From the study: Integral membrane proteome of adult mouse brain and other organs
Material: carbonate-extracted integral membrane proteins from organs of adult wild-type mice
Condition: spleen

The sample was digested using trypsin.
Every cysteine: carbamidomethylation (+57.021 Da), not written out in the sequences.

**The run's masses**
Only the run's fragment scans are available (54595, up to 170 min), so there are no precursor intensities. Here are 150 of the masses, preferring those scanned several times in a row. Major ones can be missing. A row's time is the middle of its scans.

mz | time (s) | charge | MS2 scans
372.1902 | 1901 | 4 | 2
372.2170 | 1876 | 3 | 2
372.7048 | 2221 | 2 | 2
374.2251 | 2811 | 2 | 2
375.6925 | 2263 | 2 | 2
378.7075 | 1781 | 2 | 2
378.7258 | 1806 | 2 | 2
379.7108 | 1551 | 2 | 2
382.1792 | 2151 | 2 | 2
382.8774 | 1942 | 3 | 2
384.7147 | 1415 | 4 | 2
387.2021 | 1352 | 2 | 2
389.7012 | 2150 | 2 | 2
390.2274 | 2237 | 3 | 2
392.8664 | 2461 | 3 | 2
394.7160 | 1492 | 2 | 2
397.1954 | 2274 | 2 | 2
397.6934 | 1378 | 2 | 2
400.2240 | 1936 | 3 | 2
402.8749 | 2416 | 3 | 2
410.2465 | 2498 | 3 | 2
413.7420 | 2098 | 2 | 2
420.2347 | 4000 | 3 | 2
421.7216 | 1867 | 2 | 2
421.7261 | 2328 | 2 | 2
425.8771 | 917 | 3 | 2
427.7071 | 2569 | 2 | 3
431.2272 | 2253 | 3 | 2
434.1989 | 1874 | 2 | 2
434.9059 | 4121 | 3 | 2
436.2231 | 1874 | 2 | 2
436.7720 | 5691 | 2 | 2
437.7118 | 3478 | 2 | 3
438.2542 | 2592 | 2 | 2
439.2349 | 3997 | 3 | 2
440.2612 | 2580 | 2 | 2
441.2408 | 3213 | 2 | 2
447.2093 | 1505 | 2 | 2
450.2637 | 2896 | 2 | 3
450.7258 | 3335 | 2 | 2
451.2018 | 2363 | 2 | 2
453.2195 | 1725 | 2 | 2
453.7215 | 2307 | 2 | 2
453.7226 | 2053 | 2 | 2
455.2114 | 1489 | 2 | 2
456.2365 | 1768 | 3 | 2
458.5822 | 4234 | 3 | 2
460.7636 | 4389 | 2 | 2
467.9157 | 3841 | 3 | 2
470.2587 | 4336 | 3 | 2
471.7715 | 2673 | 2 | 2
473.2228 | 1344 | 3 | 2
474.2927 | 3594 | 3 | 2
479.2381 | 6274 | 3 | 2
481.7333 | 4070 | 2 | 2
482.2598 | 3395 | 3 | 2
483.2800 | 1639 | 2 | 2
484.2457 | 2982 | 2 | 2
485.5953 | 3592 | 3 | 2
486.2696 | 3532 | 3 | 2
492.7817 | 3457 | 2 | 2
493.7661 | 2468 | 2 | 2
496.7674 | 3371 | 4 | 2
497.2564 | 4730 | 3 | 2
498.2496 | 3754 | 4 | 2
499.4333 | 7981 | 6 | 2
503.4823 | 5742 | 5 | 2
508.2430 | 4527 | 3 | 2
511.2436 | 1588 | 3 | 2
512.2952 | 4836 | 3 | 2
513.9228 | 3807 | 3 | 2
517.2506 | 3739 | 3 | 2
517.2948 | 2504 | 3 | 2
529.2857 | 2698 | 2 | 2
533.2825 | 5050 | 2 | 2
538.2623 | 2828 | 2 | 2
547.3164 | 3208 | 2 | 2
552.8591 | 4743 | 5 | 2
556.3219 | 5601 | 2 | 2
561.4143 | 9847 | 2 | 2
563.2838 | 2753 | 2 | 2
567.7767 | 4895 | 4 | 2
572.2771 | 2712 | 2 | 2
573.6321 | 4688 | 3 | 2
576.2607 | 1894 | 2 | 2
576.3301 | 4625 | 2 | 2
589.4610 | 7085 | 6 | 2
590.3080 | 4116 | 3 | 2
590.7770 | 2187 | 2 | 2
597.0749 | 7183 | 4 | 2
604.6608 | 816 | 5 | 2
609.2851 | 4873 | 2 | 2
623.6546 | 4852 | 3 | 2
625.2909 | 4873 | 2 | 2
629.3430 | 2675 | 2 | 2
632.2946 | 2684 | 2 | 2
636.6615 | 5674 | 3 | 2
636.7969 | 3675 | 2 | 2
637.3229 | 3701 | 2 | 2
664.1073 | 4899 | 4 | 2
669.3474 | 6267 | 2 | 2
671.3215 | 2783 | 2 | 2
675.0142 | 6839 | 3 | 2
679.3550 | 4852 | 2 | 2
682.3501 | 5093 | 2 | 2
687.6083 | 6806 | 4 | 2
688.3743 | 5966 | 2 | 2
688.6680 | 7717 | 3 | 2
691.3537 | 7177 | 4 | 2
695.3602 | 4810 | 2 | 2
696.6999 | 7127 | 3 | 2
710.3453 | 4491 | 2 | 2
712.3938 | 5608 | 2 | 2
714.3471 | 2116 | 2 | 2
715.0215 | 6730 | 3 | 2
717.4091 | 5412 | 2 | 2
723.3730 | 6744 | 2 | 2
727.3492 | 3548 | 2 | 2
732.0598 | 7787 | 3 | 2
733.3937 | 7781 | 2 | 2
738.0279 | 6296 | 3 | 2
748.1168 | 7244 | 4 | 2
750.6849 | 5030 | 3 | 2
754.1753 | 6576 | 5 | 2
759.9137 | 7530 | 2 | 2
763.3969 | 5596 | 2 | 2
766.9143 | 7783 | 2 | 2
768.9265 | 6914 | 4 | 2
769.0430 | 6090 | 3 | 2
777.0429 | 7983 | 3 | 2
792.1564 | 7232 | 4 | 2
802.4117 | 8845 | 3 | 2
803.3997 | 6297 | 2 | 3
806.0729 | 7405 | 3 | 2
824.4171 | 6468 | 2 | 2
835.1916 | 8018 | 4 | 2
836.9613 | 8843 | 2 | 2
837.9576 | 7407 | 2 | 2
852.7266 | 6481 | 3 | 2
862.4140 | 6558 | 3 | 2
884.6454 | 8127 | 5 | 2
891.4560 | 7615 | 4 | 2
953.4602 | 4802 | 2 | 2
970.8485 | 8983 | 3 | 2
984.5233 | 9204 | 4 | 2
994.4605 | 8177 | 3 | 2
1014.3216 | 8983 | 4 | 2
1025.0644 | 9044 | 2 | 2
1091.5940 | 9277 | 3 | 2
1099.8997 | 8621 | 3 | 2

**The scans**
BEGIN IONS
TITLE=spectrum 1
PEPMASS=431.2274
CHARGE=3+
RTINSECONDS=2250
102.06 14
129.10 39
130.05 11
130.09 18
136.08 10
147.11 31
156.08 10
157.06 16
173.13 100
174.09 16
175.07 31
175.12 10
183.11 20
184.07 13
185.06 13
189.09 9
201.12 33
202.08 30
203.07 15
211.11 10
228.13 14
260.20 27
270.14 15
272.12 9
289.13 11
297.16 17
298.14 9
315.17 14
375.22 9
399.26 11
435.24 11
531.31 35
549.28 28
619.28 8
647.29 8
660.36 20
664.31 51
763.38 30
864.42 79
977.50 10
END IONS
Annotation: 129.10 -> y1-H2O; 130.09 -> y1-NH3; 147.11 -> y1; 211.11 -> b2-NH3; 228.13 -> b2; 297.16 -> b3-H2O; 298.14 -> b3-NH3; 315.17 -> b3; 435.24 -> y3; 549.28 -> y4; 664.31 -> y5; 763.38 -> y6; 864.42 -> y7; 977.50 -> y8
Candidate sequences:
#1 INSITVDNCKK | secure, 99%

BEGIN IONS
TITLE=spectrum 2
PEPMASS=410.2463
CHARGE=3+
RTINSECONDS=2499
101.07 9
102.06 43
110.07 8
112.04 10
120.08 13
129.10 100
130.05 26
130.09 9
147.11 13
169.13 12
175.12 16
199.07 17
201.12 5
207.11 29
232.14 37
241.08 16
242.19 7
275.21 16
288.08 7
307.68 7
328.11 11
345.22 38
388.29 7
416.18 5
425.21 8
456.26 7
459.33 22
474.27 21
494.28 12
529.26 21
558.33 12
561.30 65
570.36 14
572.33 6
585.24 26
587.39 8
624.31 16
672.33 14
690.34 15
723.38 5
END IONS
Annotation: 101.07 -> Imm-Q; 129.10 -> y1-H2O; 130.09 -> y1-NH3; 147.11 -> y1; 242.19 -> b2; 275.21 -> y2; 388.29 -> y3; 459.33 -> y4; 494.28 -> y9²⁺; 529.26 -> b5; 558.33 -> y10²⁺; 570.36 -> y5-NH3; 587.39 -> y5
Candidate sequences:
#1 LKGDDLQAIKK | secure, 99%

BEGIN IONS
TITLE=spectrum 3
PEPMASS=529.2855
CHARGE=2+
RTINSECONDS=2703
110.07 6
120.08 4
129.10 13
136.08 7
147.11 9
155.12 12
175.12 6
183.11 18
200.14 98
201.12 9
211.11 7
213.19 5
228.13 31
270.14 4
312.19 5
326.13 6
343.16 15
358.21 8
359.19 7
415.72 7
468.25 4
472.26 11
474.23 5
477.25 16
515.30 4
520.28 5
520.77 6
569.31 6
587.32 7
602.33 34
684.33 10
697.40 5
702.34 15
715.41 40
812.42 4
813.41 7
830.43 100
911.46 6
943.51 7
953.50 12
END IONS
Annotation: 129.10 -> y1-H2O; 147.11 -> y1; 183.11 -> internal IS-H2O; 200.14 -> a2; 201.12 -> internal IS; 211.11 -> b2-NH3; 228.13 -> b2; 326.13 -> b3-NH3; 343.16 -> b3; 358.21 -> y6²⁺; 359.19 -> y3; 415.72 -> y7²⁺; 472.26 -> y8²⁺; 515.30 -> y4; 520.28 -> precursor-H2O²⁺; 520.77 -> precursor-NH3²⁺; 602.33 -> y5; 697.40 -> y6-H2O; 715.41 -> y6; 812.42 -> y7-H2O; 813.41 -> y7-NH3; 830.43 -> y7; 911.46 -> b8; 943.51 -> y8
Candidate sequences:
#1 NLDISRPDK | secure, 99%

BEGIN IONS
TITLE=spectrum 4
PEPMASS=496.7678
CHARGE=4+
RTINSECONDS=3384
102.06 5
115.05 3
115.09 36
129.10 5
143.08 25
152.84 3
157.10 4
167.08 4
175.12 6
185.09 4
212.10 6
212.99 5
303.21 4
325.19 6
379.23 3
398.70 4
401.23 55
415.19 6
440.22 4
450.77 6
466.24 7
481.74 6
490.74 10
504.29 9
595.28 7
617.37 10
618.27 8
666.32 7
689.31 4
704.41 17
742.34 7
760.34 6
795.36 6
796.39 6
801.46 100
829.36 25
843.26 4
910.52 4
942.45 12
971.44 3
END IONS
Annotation: 102.06 -> Imm-E; 115.09 -> a2; 143.08 -> b2; 157.10 -> internal PS-CO; 167.08 -> internal PS-H2O; 175.12 -> y1; 185.09 -> internal PS; 212.10 -> b3-H2O; 303.21 -> y2; 325.19 -> internal PNL; 401.23 -> y7²⁺; 450.77 -> y8²⁺; 504.29 -> y4; 617.37 -> y5; 704.41 -> y6; 742.34 -> b8-H2O; 760.34 -> b8; 801.46 -> y7; 971.44 -> b10
Candidate sequences:
#1 AASGTKEDPNLVPSISNKR | secure, 99%
Likely co-fragmented peptide: KRDPPSDPSPLEAEYQR (4+, m/z 497.00): 466.24 -> y3; 595.28 -> y4; 666.32 -> y5; 795.36 -> y6; 796.39 -> b7

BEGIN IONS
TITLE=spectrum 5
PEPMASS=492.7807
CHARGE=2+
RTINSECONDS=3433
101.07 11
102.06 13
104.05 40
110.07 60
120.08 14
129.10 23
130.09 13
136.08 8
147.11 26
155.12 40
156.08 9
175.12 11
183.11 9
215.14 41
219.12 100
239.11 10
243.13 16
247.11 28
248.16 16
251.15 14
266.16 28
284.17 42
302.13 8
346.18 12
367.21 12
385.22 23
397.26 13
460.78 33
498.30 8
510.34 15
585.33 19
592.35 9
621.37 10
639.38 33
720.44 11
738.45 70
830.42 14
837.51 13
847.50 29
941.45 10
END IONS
Annotation: 102.06 -> Imm-E; 104.05 -> Imm-M; 110.07 -> Imm-H; 129.10 -> y1-H2O; 130.09 -> y1-NH3; 147.11 -> y1; 183.11 -> b2-CH4SO; 219.12 -> a2; 247.11 -> b2; 251.15 -> internal LH; 266.16 -> y2-H2O; 284.17 -> y2; 346.18 -> b3; 397.26 -> y3; 460.78 -> precursor-CH4SO²⁺; 510.34 -> y4; 621.37 -> y5-H2O; 639.38 -> y5; 720.44 -> y6-H2O; 738.45 -> y6; 837.51 -> y7
Candidate sequences:
#1 M[Oxidation]VVELLHK | secure, 99%
Likely co-fragmented peptide: LESGMQNMSIHTK (3+, m/z 492.57): 243.13 -> b2; 248.16 -> y2; 385.22 -> y3; 498.30 -> y4; 585.33 -> y5; 830.42 -> y7

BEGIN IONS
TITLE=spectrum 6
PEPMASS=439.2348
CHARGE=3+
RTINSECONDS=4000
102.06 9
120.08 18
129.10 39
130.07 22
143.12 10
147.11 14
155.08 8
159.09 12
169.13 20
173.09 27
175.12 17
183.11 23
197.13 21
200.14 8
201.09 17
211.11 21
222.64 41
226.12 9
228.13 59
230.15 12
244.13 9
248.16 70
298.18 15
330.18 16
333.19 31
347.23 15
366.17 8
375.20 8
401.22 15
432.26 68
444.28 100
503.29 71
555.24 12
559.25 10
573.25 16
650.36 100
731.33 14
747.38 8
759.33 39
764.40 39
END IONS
Annotation: 102.06 -> Imm-E; 129.10 -> y1-H2O; 147.11 -> y1; 159.09 -> Imm-W; 173.09 -> a2; 201.09 -> b2; 222.64 -> y4²⁺; 230.15 -> y2-H2O; 248.16 -> y2; 298.18 -> internal PVT; 347.23 -> y3; 444.28 -> y4; 555.24 -> b5-H2O; 559.25 -> internal DKEW; 573.25 -> b5; 731.33 -> a6; 759.33 -> b6
Candidate sequences:
#1 AEDKEWIPVTK | secure, 99%
Likely co-fragmented peptide: LNFAVASR (2+, m/z 439.25): 175.12 -> y1; 228.13 -> b2; 333.19 -> y3; 375.20 -> b3; 432.26 -> y4; 503.29 -> y5; 650.36 -> y6; 764.40 -> y7

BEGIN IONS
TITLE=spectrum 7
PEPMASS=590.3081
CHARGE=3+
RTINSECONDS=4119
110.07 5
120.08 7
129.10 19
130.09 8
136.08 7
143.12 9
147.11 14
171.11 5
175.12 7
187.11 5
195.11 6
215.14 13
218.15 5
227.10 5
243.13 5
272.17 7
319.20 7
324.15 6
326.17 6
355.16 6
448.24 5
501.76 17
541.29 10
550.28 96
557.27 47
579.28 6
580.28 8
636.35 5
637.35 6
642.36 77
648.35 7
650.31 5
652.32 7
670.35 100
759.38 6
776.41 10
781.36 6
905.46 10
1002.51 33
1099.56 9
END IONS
Annotation: 129.10 -> y1-H2O; 130.09 -> y1-NH3; 143.12 -> internal GI-CO; 147.11 -> y1; 171.11 -> internal GI; 195.11 -> internal PP; 215.14 -> internal LE-CO; 218.15 -> y2; 227.10 -> internal PE; 243.13 -> internal LE; 319.20 -> y3; 324.15 -> internal PPE; 355.16 -> internal PEQ; 448.24 -> y4; 501.76 -> y9²⁺; 550.28 -> y10²⁺; 557.27 -> b5; 642.36 -> a6; 648.35 -> y6; 652.32 -> b12-H2O²⁺; 670.35 -> b6; 759.38 -> y7-NH3; 776.41 -> y7; 905.46 -> y8; 1002.51 -> y9; 1099.56 -> y10
Candidate sequences:
#1 DREVGIPPEQSLETAK | secure, 99%

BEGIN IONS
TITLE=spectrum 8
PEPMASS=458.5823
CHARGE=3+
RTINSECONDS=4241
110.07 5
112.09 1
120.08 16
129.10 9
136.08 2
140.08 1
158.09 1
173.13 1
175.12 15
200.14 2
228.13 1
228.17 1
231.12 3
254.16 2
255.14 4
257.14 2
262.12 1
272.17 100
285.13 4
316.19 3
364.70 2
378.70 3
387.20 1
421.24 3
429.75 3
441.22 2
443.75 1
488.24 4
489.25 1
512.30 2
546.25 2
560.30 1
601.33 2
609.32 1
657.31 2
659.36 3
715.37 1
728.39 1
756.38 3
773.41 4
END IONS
Annotation: 110.07 -> Imm-H; 112.09 -> Imm-R-NH3; 120.08 -> Imm-F; 158.09 -> y1-NH3; 175.12 -> y1; 200.14 -> internal NI-CO; 228.13 -> internal NI; 228.17 -> b2; 254.16 -> y2-H2O; 255.14 -> y2-NH3; 257.14 -> internal HF-CO; 262.12 -> internal FN; 272.17 -> y2; 285.13 -> internal HF; 378.70 -> b6-NH3²⁺; 443.75 -> b7²⁺; 488.24 -> y4; 512.30 -> b4; 560.30 -> internal KHFF; 601.33 -> y5; 659.36 -> b5; 715.37 -> y6; 756.38 -> b6-NH3; 773.41 -> b6
Candidate sequences:
#1 VKHFFNITDPR | secure, 99%

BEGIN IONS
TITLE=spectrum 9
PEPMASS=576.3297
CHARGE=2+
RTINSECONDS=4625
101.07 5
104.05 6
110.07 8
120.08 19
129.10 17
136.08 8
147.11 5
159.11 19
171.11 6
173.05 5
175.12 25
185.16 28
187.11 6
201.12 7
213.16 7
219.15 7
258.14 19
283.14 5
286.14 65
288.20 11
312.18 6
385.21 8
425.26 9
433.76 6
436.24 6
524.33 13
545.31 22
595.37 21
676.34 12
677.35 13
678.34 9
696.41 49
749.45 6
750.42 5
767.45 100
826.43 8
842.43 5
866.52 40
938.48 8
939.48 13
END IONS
Annotation: 110.07 -> Imm-H; 171.11 -> internal GL; 173.05 -> b2; 175.12 -> y1; 185.16 -> internal LV-CO; 213.16 -> internal LV; 258.14 -> a3; 286.14 -> b3; 385.21 -> b4; 425.26 -> y3; 433.76 -> y8²⁺; 524.33 -> y4; 595.37 -> y5; 696.41 -> y6; 750.42 -> y7-NH3; 767.45 -> y7; 866.52 -> y8
Candidate sequences:
#1 DGLVATAVLHR | secure, 99%

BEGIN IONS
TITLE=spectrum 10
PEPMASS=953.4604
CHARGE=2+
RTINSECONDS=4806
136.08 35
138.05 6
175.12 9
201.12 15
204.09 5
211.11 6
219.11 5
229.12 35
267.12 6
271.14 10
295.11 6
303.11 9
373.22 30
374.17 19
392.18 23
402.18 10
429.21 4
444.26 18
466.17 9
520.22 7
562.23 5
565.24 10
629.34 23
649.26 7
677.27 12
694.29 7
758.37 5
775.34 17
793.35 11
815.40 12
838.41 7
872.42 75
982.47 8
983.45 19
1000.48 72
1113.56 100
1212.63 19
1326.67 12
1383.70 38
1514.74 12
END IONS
Annotation: 136.08 -> Imm-Y; 175.12 -> y1; 201.12 -> a2; 211.11 -> b2-H2O; 229.12 -> b2; 267.12 -> internal YM-CO; 271.14 -> internal GNV; 295.11 -> internal YM; 303.11 -> internal MGN; 373.22 -> y3; 374.17 -> b3-H2O; 392.18 -> b3; 402.18 -> internal MGNV; 444.26 -> y4; 466.17 -> internal YMGN; 562.23 -> b5-H2O; 629.34 -> y6; 677.27 -> b6-NH3; 694.29 -> b6; 758.37 -> y7; 775.34 -> b7-H2O; 793.35 -> b7; 815.40 -> y8; 872.42 -> y9; 982.47 -> y10-H2O; 983.45 -> y10-NH3; 1000.48 -> y10; 1113.56 -> y11; 1212.63 -> y12; 1326.67 -> y13; 1383.70 -> y14; 1514.74 -> y15
Candidate sequences:
#1 EVYMGNVIQGGEGQAPTR | secure, 99%

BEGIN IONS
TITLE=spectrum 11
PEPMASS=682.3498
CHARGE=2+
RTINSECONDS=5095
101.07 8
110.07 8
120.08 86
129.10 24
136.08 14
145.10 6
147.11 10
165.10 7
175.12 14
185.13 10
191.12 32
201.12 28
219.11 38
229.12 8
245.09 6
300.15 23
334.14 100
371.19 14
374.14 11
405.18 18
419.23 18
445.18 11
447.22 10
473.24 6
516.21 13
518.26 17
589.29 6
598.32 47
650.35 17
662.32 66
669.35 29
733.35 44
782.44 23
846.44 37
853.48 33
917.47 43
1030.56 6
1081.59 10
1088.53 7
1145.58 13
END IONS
Annotation: 120.08 -> Imm-F; 129.10 -> y1-H2O; 147.11 -> y1; 185.13 -> internal IA; 191.12 -> a2; 201.12 -> y2-NH3; 219.11 -> b2; 229.12 -> internal DI; 245.09 -> internal PM[Oxidation]; 300.15 -> internal ADI; 334.14 -> b3; 371.19 -> internal ADIA; 374.14 -> internal PM[Oxidation]E; 419.23 -> a4; 445.18 -> internal APM[Oxidation]E; 447.22 -> b4; 516.21 -> internal PM[Oxidation]EAA; 518.26 -> b5; 598.32 -> y6-CH4SO; 650.35 -> precursor-CH4SO²⁺; 662.32 -> y6; 669.35 -> y7-CH4SO; 733.35 -> y7; 782.44 -> y8-CH4SO; 846.44 -> y8; 853.48 -> y9-CH4SO; 917.47 -> y9; 1030.56 -> y10; 1081.59 -> y11-CH4SO; 1145.58 -> y11
Candidate sequences:
#1 FADIALAPM[Oxidation]EAAK | probable, 85%
#2 FADIALAP[Oxidation]MEAAK | outside chance, 15%
Too few site-determining ions to place the modification firmly.

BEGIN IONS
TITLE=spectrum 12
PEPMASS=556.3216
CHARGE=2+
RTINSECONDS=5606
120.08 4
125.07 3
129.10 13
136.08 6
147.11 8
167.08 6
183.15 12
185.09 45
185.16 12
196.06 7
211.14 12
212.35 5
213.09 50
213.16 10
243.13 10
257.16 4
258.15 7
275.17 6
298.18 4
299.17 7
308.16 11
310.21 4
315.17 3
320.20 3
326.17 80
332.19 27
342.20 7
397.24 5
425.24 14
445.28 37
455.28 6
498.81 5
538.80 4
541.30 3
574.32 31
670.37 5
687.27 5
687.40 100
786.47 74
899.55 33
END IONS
Annotation: 129.10 -> y1-H2O; 147.11 -> y1; 183.15 -> internal PL-CO; 185.09 -> a2; 185.16 -> internal LV-CO; 211.14 -> internal PL; 213.09 -> b2; 213.16 -> internal LV; 243.13 -> internal IE; 257.16 -> y2-H2O; 258.15 -> y2-NH3; 275.17 -> y2; 298.18 -> a3; 299.17 -> internal LGQ; 308.16 -> b3-H2O; 310.21 -> internal PLV; 315.17 -> y3-NH3; 326.17 -> b3; 332.19 -> y3; 342.20 -> internal VIE; 397.24 -> a4; 425.24 -> b4; 445.28 -> y4; 455.28 -> internal LVIE; 498.81 -> y9²⁺; 574.32 -> y5; 670.37 -> y6-NH3; 687.40 -> y6; 786.47 -> y7; 899.55 -> y8
Candidate sequences:
#1 DPLVIELGQK | secure, 99%

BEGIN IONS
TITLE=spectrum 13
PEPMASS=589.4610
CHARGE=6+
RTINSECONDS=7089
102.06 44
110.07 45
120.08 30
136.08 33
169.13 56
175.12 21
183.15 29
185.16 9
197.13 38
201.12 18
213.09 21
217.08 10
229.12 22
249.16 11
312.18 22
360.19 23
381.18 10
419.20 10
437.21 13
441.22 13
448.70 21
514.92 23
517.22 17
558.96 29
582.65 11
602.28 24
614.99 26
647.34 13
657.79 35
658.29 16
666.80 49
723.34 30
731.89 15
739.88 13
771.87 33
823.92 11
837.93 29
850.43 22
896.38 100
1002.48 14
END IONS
Annotation: 102.06 -> Imm-E; 110.07 -> Imm-H; 120.08 -> Imm-F; 136.08 -> Imm-Y; 169.13 -> a2; 175.12 -> y1; 197.13 -> b2; 201.12 -> internal IS; 213.09 -> internal PD; 217.08 -> internal SE; 312.18 -> y2; 360.19 -> b3; 437.21 -> internal EGLH; 441.22 -> y3; 448.70 -> y7²⁺; 514.92 -> y13³⁺; 517.22 -> y8²⁺; 558.96 -> b15³⁺; 602.28 -> y10²⁺; 657.79 -> y11-H2O²⁺; 658.29 -> y11-NH3²⁺; 666.80 -> y11²⁺; 723.34 -> y12²⁺; 731.89 -> b13²⁺; 771.87 -> y13²⁺; 837.93 -> b15²⁺; 896.38 -> y7
Candidate sequences:
#1 PVYISLPHFLHASPDVSEPIEGLHPNEDEHR | probable, 90%

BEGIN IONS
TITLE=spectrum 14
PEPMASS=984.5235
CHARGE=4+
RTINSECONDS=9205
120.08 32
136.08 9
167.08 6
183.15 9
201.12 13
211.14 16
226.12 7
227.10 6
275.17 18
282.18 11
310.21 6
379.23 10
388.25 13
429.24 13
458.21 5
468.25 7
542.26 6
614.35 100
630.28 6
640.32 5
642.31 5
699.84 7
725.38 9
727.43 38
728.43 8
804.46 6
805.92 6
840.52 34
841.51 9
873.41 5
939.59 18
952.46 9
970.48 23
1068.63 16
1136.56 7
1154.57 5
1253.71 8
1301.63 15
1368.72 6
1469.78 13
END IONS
Annotation: 120.08 -> Imm-F; 136.08 -> Imm-Y; 183.15 -> internal PL-CO; 201.12 -> b2; 211.14 -> internal PL; 226.12 -> internal PQ; 227.10 -> internal EP; 275.17 -> y3; 282.18 -> b3-H2O; 310.21 -> internal PLV; 388.25 -> y4; 429.24 -> b4; 458.21 -> internal FFY; 468.25 -> internal PEIGA; 542.26 -> internal PQASGT; 614.35 -> y6; 725.38 -> b7; 727.43 -> y7; 840.52 -> y8; 939.59 -> y9; 952.46 -> b10-H2O; 970.48 -> b10; 1068.63 -> y10; 1136.56 -> b12-H2O; 1154.57 -> b12; 1253.71 -> y12; 1301.63 -> b13; 1469.78 -> y14
Candidate sequences:
#1 VTVEPQASGTPSFPLVSLFFYVVTDGQEVLLPEIGAK | probable, 90%

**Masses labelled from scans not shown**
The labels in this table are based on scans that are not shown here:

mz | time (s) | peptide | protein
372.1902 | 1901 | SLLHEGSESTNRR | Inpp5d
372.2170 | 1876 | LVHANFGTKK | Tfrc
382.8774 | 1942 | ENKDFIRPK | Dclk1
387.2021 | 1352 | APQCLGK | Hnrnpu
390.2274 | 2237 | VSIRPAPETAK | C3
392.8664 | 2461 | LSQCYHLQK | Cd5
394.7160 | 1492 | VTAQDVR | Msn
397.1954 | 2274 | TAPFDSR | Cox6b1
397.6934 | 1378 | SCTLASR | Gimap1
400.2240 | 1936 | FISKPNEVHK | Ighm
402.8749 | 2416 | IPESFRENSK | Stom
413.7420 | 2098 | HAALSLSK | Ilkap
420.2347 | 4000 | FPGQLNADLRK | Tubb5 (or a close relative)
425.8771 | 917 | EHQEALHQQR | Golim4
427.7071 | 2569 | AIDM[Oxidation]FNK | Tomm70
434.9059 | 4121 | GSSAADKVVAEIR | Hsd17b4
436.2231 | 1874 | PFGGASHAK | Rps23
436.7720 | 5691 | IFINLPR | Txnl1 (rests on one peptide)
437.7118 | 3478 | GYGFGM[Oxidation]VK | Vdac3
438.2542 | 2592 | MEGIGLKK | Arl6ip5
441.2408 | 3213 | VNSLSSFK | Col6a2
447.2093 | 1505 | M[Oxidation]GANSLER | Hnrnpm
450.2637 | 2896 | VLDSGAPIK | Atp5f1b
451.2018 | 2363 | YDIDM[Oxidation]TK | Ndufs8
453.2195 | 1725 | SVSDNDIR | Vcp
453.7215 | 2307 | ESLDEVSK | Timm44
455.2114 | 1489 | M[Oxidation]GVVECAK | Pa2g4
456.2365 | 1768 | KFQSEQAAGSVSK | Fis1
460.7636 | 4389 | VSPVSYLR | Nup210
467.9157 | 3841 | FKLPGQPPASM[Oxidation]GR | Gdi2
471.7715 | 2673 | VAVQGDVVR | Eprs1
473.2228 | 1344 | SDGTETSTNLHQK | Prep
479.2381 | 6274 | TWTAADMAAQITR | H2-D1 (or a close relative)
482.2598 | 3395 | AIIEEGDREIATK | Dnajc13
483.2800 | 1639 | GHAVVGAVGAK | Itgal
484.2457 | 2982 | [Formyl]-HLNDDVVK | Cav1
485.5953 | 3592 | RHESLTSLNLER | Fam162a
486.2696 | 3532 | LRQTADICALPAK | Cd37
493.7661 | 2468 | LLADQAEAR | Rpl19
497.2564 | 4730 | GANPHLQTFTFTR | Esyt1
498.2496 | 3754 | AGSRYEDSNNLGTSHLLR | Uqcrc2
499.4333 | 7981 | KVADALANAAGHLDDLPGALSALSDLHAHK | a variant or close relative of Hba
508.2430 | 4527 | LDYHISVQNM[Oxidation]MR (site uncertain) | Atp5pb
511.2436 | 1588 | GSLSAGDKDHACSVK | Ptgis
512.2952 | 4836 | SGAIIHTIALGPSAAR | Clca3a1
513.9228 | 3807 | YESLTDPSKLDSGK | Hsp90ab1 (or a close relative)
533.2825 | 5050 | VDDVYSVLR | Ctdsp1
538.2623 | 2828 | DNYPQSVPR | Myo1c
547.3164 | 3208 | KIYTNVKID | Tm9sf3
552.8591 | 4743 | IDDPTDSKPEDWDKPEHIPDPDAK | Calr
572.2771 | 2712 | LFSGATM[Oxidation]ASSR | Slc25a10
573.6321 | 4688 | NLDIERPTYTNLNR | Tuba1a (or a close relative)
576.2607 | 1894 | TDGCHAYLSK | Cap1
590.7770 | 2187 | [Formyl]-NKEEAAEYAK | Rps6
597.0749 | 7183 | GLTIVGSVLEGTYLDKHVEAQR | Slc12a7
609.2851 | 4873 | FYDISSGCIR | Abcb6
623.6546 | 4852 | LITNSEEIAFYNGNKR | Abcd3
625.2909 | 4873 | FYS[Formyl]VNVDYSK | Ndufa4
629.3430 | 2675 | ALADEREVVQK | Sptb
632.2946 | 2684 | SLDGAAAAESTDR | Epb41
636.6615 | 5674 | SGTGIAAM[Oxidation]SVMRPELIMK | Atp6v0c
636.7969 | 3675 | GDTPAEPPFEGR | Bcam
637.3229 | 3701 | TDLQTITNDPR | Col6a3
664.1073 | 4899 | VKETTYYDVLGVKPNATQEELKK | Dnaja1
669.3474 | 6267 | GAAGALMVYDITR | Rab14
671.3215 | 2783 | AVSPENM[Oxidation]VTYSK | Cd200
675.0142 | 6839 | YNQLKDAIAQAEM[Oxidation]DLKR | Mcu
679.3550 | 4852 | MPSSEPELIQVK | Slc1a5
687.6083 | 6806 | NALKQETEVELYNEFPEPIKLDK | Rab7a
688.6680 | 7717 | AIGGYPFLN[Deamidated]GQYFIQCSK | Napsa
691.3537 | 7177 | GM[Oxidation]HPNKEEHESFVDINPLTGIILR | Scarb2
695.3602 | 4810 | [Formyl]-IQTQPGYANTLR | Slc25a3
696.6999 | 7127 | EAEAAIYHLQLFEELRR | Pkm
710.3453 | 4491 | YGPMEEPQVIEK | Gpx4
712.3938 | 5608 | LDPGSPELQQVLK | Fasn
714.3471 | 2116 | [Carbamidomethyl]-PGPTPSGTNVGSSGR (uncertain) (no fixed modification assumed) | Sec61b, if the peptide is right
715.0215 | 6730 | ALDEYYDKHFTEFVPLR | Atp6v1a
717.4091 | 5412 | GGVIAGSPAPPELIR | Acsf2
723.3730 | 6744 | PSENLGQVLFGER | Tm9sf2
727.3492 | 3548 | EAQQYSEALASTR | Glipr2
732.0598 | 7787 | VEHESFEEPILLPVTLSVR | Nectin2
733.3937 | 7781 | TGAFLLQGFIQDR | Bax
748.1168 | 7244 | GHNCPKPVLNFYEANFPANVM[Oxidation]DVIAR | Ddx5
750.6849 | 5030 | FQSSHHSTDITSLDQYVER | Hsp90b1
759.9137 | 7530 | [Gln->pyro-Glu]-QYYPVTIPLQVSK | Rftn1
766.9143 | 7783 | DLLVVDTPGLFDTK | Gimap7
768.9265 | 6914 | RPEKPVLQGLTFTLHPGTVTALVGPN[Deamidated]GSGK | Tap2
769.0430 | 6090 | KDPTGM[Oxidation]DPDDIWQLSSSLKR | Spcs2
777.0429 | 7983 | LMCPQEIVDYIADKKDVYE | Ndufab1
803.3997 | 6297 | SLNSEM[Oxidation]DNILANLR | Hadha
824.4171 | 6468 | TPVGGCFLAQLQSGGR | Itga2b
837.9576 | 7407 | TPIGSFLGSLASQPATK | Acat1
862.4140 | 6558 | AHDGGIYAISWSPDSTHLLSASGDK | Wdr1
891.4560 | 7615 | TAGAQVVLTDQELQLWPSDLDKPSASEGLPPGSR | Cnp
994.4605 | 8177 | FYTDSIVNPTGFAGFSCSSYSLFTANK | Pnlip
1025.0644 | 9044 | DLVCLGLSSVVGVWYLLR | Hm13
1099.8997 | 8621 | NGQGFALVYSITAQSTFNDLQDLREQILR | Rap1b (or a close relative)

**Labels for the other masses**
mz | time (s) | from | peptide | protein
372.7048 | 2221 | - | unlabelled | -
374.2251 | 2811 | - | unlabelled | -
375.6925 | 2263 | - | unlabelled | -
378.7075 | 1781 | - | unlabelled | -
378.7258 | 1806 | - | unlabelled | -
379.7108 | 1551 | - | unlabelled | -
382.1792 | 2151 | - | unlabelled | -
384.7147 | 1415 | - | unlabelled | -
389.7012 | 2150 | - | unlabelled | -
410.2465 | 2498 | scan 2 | LKGDDLQAIKK | Hnrnpc
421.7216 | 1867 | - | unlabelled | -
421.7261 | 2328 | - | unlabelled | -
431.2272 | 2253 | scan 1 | INSITVDNCKK | Cap1
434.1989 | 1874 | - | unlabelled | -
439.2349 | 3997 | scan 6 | AEDKEWIPVTK | Rps2
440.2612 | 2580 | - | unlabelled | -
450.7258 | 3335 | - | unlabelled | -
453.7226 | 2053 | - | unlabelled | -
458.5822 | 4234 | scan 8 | VKHFFNITDPR | Sfxn2
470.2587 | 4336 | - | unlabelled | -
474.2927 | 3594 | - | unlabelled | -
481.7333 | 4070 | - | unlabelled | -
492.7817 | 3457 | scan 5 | M[Oxidation]VVELLHK | Ank1
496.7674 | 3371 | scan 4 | AASGTKEDPNLVPSISNKR | Cox5b
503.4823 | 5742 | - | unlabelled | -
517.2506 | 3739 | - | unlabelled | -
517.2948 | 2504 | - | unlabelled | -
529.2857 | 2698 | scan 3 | NLDISRPDK | Stt3a
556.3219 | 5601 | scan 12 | DPLVIELGQK | Fkbp11
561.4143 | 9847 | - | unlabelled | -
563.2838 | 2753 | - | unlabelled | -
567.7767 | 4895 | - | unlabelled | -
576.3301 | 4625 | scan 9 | DGLVATAVLHR | Plxnb2
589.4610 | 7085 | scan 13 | PVYISLPHFLHASPDVSEPIEGLHPNEDEHR | Cd36
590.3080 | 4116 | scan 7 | DREVGIPPEQSLETAK | Actr3
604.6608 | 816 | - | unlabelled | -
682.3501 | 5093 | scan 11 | FADIALAPM[Oxidation]EAAK (site uncertain) | Slc25a3
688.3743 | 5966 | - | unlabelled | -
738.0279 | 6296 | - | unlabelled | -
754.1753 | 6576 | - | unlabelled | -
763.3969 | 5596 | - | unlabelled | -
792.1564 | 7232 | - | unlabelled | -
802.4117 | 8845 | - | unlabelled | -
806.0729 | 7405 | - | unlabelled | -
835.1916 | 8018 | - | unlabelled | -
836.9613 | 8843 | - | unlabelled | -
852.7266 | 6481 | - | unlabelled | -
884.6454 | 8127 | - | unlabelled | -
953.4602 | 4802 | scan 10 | EVYMGNVIQGGEGQAPTR | Acat1
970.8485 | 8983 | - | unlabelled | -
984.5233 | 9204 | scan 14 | VTVEPQASGTPSFPLVSLFFYVVTDGQEVLLPEIGAK | Mogs
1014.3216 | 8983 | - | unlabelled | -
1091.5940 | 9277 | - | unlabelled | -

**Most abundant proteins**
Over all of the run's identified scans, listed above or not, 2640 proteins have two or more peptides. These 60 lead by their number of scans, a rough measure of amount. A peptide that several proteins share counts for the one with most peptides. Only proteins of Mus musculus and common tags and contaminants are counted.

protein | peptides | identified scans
Myosin-9 (Myh9, Q8VDD5) | 183 | 328
Filamin-A (Flna, Q8BTM8) | 169 | 288
Actin, cytoplasmic 1 (Actb, P60710) | 76 | 283
Band 3 anion transport protein (Slc4a1, P04919) | 93 | 255
Spectrin alpha chain, erythrocytic 1 (Spta1, P08032) | 155 | 206
Collagen alpha-3(VI) chain (Col6a3, E9PWQ3) | 127 | 185
Ankyrin-1 (Ank1, Q02357) | 105 | 184
ADP/ATP translocase 1 (Slc25a4, P48962) | 56 | 183
ADP/ATP translocase 2 (Slc25a5, P51881) | 43 | 183
Spectrin beta chain, erythrocytic (Sptb, P15508) | 124 | 181
MICOS complex subunit Mic60 (Immt, Q8CAQ8) | 85 | 180
Receptor-type tyrosine-protein phosphatase C (Ptprc, P06800) | 84 | 172
Elongation factor 1-alpha 1 (Eef1a1, P10126) | 50 | 167
Vimentin (Vim, P20152) | 74 | 166
Non-selective voltage-gated ion channel VDAC1 (Vdac1, Q60932) | 46 | 143
Talin-1 (Tln1, P26039) | 102 | 124
NAD(P) transhydrogenase, mitochondrial (Nnt, Q61941) | 61 | 124
Solute carrier family 25 member 3 (Slc25a3, Q8VEM8) | 38 | 121
Dolichyl-diphosphooligosaccharide--protein glycosyltransferase subunit 1 (Rpn1, Q91YQ5) | 60 | 120
Hemoglobin subunit beta-1 (Hbb-b1, P02088) | 41 | 116
Sialoadhesin (Siglec1, Q62230) | 72 | 114
Guanine nucleotide-binding protein G(i) subunit alpha-2 (Gnai2, P08752) | 48 | 113
Tyrosine-protein kinase Lyn (Lyn, P25911) | 55 | 107
NADH-ubiquinone oxidoreductase 75 kDa subunit, mitochondrial (Ndufs1, Q91VD9) | 56 | 105
Calnexin (Canx, P35564) | 52 | 104
ATP synthase F(1) complex subunit alpha, mitochondrial (Atp5f1a, Q03265) | 52 | 104
Dolichyl-diphosphooligosaccharide--protein glycosyltransferase subunit 2 (Rpn2, Q9DBG6) | 52 | 103
Endoplasmic reticulum chaperone BiP (Hspa5, P20029) | 52 | 101
Electrogenic aspartate/glutamate antiporter SLC25A12, mitochondrial (Slc25a12, Q8BH59) | 52 | 100
Integrin beta-2 (Itgb2, P11835) | 47 | 98
Prohibitin-2 (Phb2, O35129) | 43 | 96
Integrin alpha-IIb (Itga2b, Q9QUM0) | 42 | 95
Spectrin alpha chain, non-erythrocytic 1 (Sptan1, P16546) | 84 | 94
Ras GTPase-activating-like protein IQGAP1 (Iqgap1, Q9JKF1) | 73 | 92
Plectin (Plec, Q9QXS1) | 90 | 91
Extended synaptotagmin-1 (Esyt1, Q3U7R1) | 61 | 91
ATP synthase peripheral stalk subunit b, mitochondrial (Atp5pb, Q9CQQ7) | 37 | 87
Hemoglobin subunit alpha (Hba, P01942) | 30 | 87
Protein 4.1 (Epb41, P48193) | 47 | 86
Cytochrome c oxidase subunit 2 (Mtco2, P00405) | 24 | 85
Spectrin beta chain, non-erythrocytic 1 (Sptbn1, Q62261) | 71 | 83
Macrophage mannose receptor 1 (Mrc1, Q61830) | 64 | 83
Lamin-B1 (Lmnb1, P14733) | 57 | 83
Non-selective voltage-gated ion channel VDAC2 (Vdac2, Q60930) | 34 | 83
Heat shock cognate 71 kDa protein (Hspa8, P63017) | 46 | 81
Clathrin heavy chain 1 (Cltc, Q68FD5) | 66 | 80
NADH-cytochrome b5 reductase 3 (Cyb5r3, Q9DCN2) | 33 | 79
Alpha-mannosidase 2 (Man2a1, P27046) | 58 | 78
NADPH oxidase 2 (Cybb, Q61093) | 44 | 78
Integrin alpha-D (Itgad, Q3V0T4) | 51 | 77
Prohibitin 1 (Phb1, P67778) | 35 | 77
Protein transport protein Sec61 subunit alpha isoform 1 (Sec61a1, P61620) | 33 | 76
EH domain-containing protein 1 (Ehd1, Q9WVK4) | 45 | 75
Keratin, type I cytoskeletal 18 (Krt18, P05784) | 40 | 74
Keratin, type II cytoskeletal 8 (Krt8, P11679) | 40 | 74
Tubulin beta-5 chain (Tubb5, P99024) | 31 | 74
Mitochondrial import receptor subunit TOM70 (Tomm70, Q9CZW5) | 37 | 73
NADH dehydrogenase [ubiquinone] iron-sulfur protein 2, mitochondrial (Ndufs2, Q91WD5) | 31 | 72
Hexokinase-1 (Hk1, P17710) | 49 | 71
Integrin alpha-L (Itgal, P24063) | 43 | 71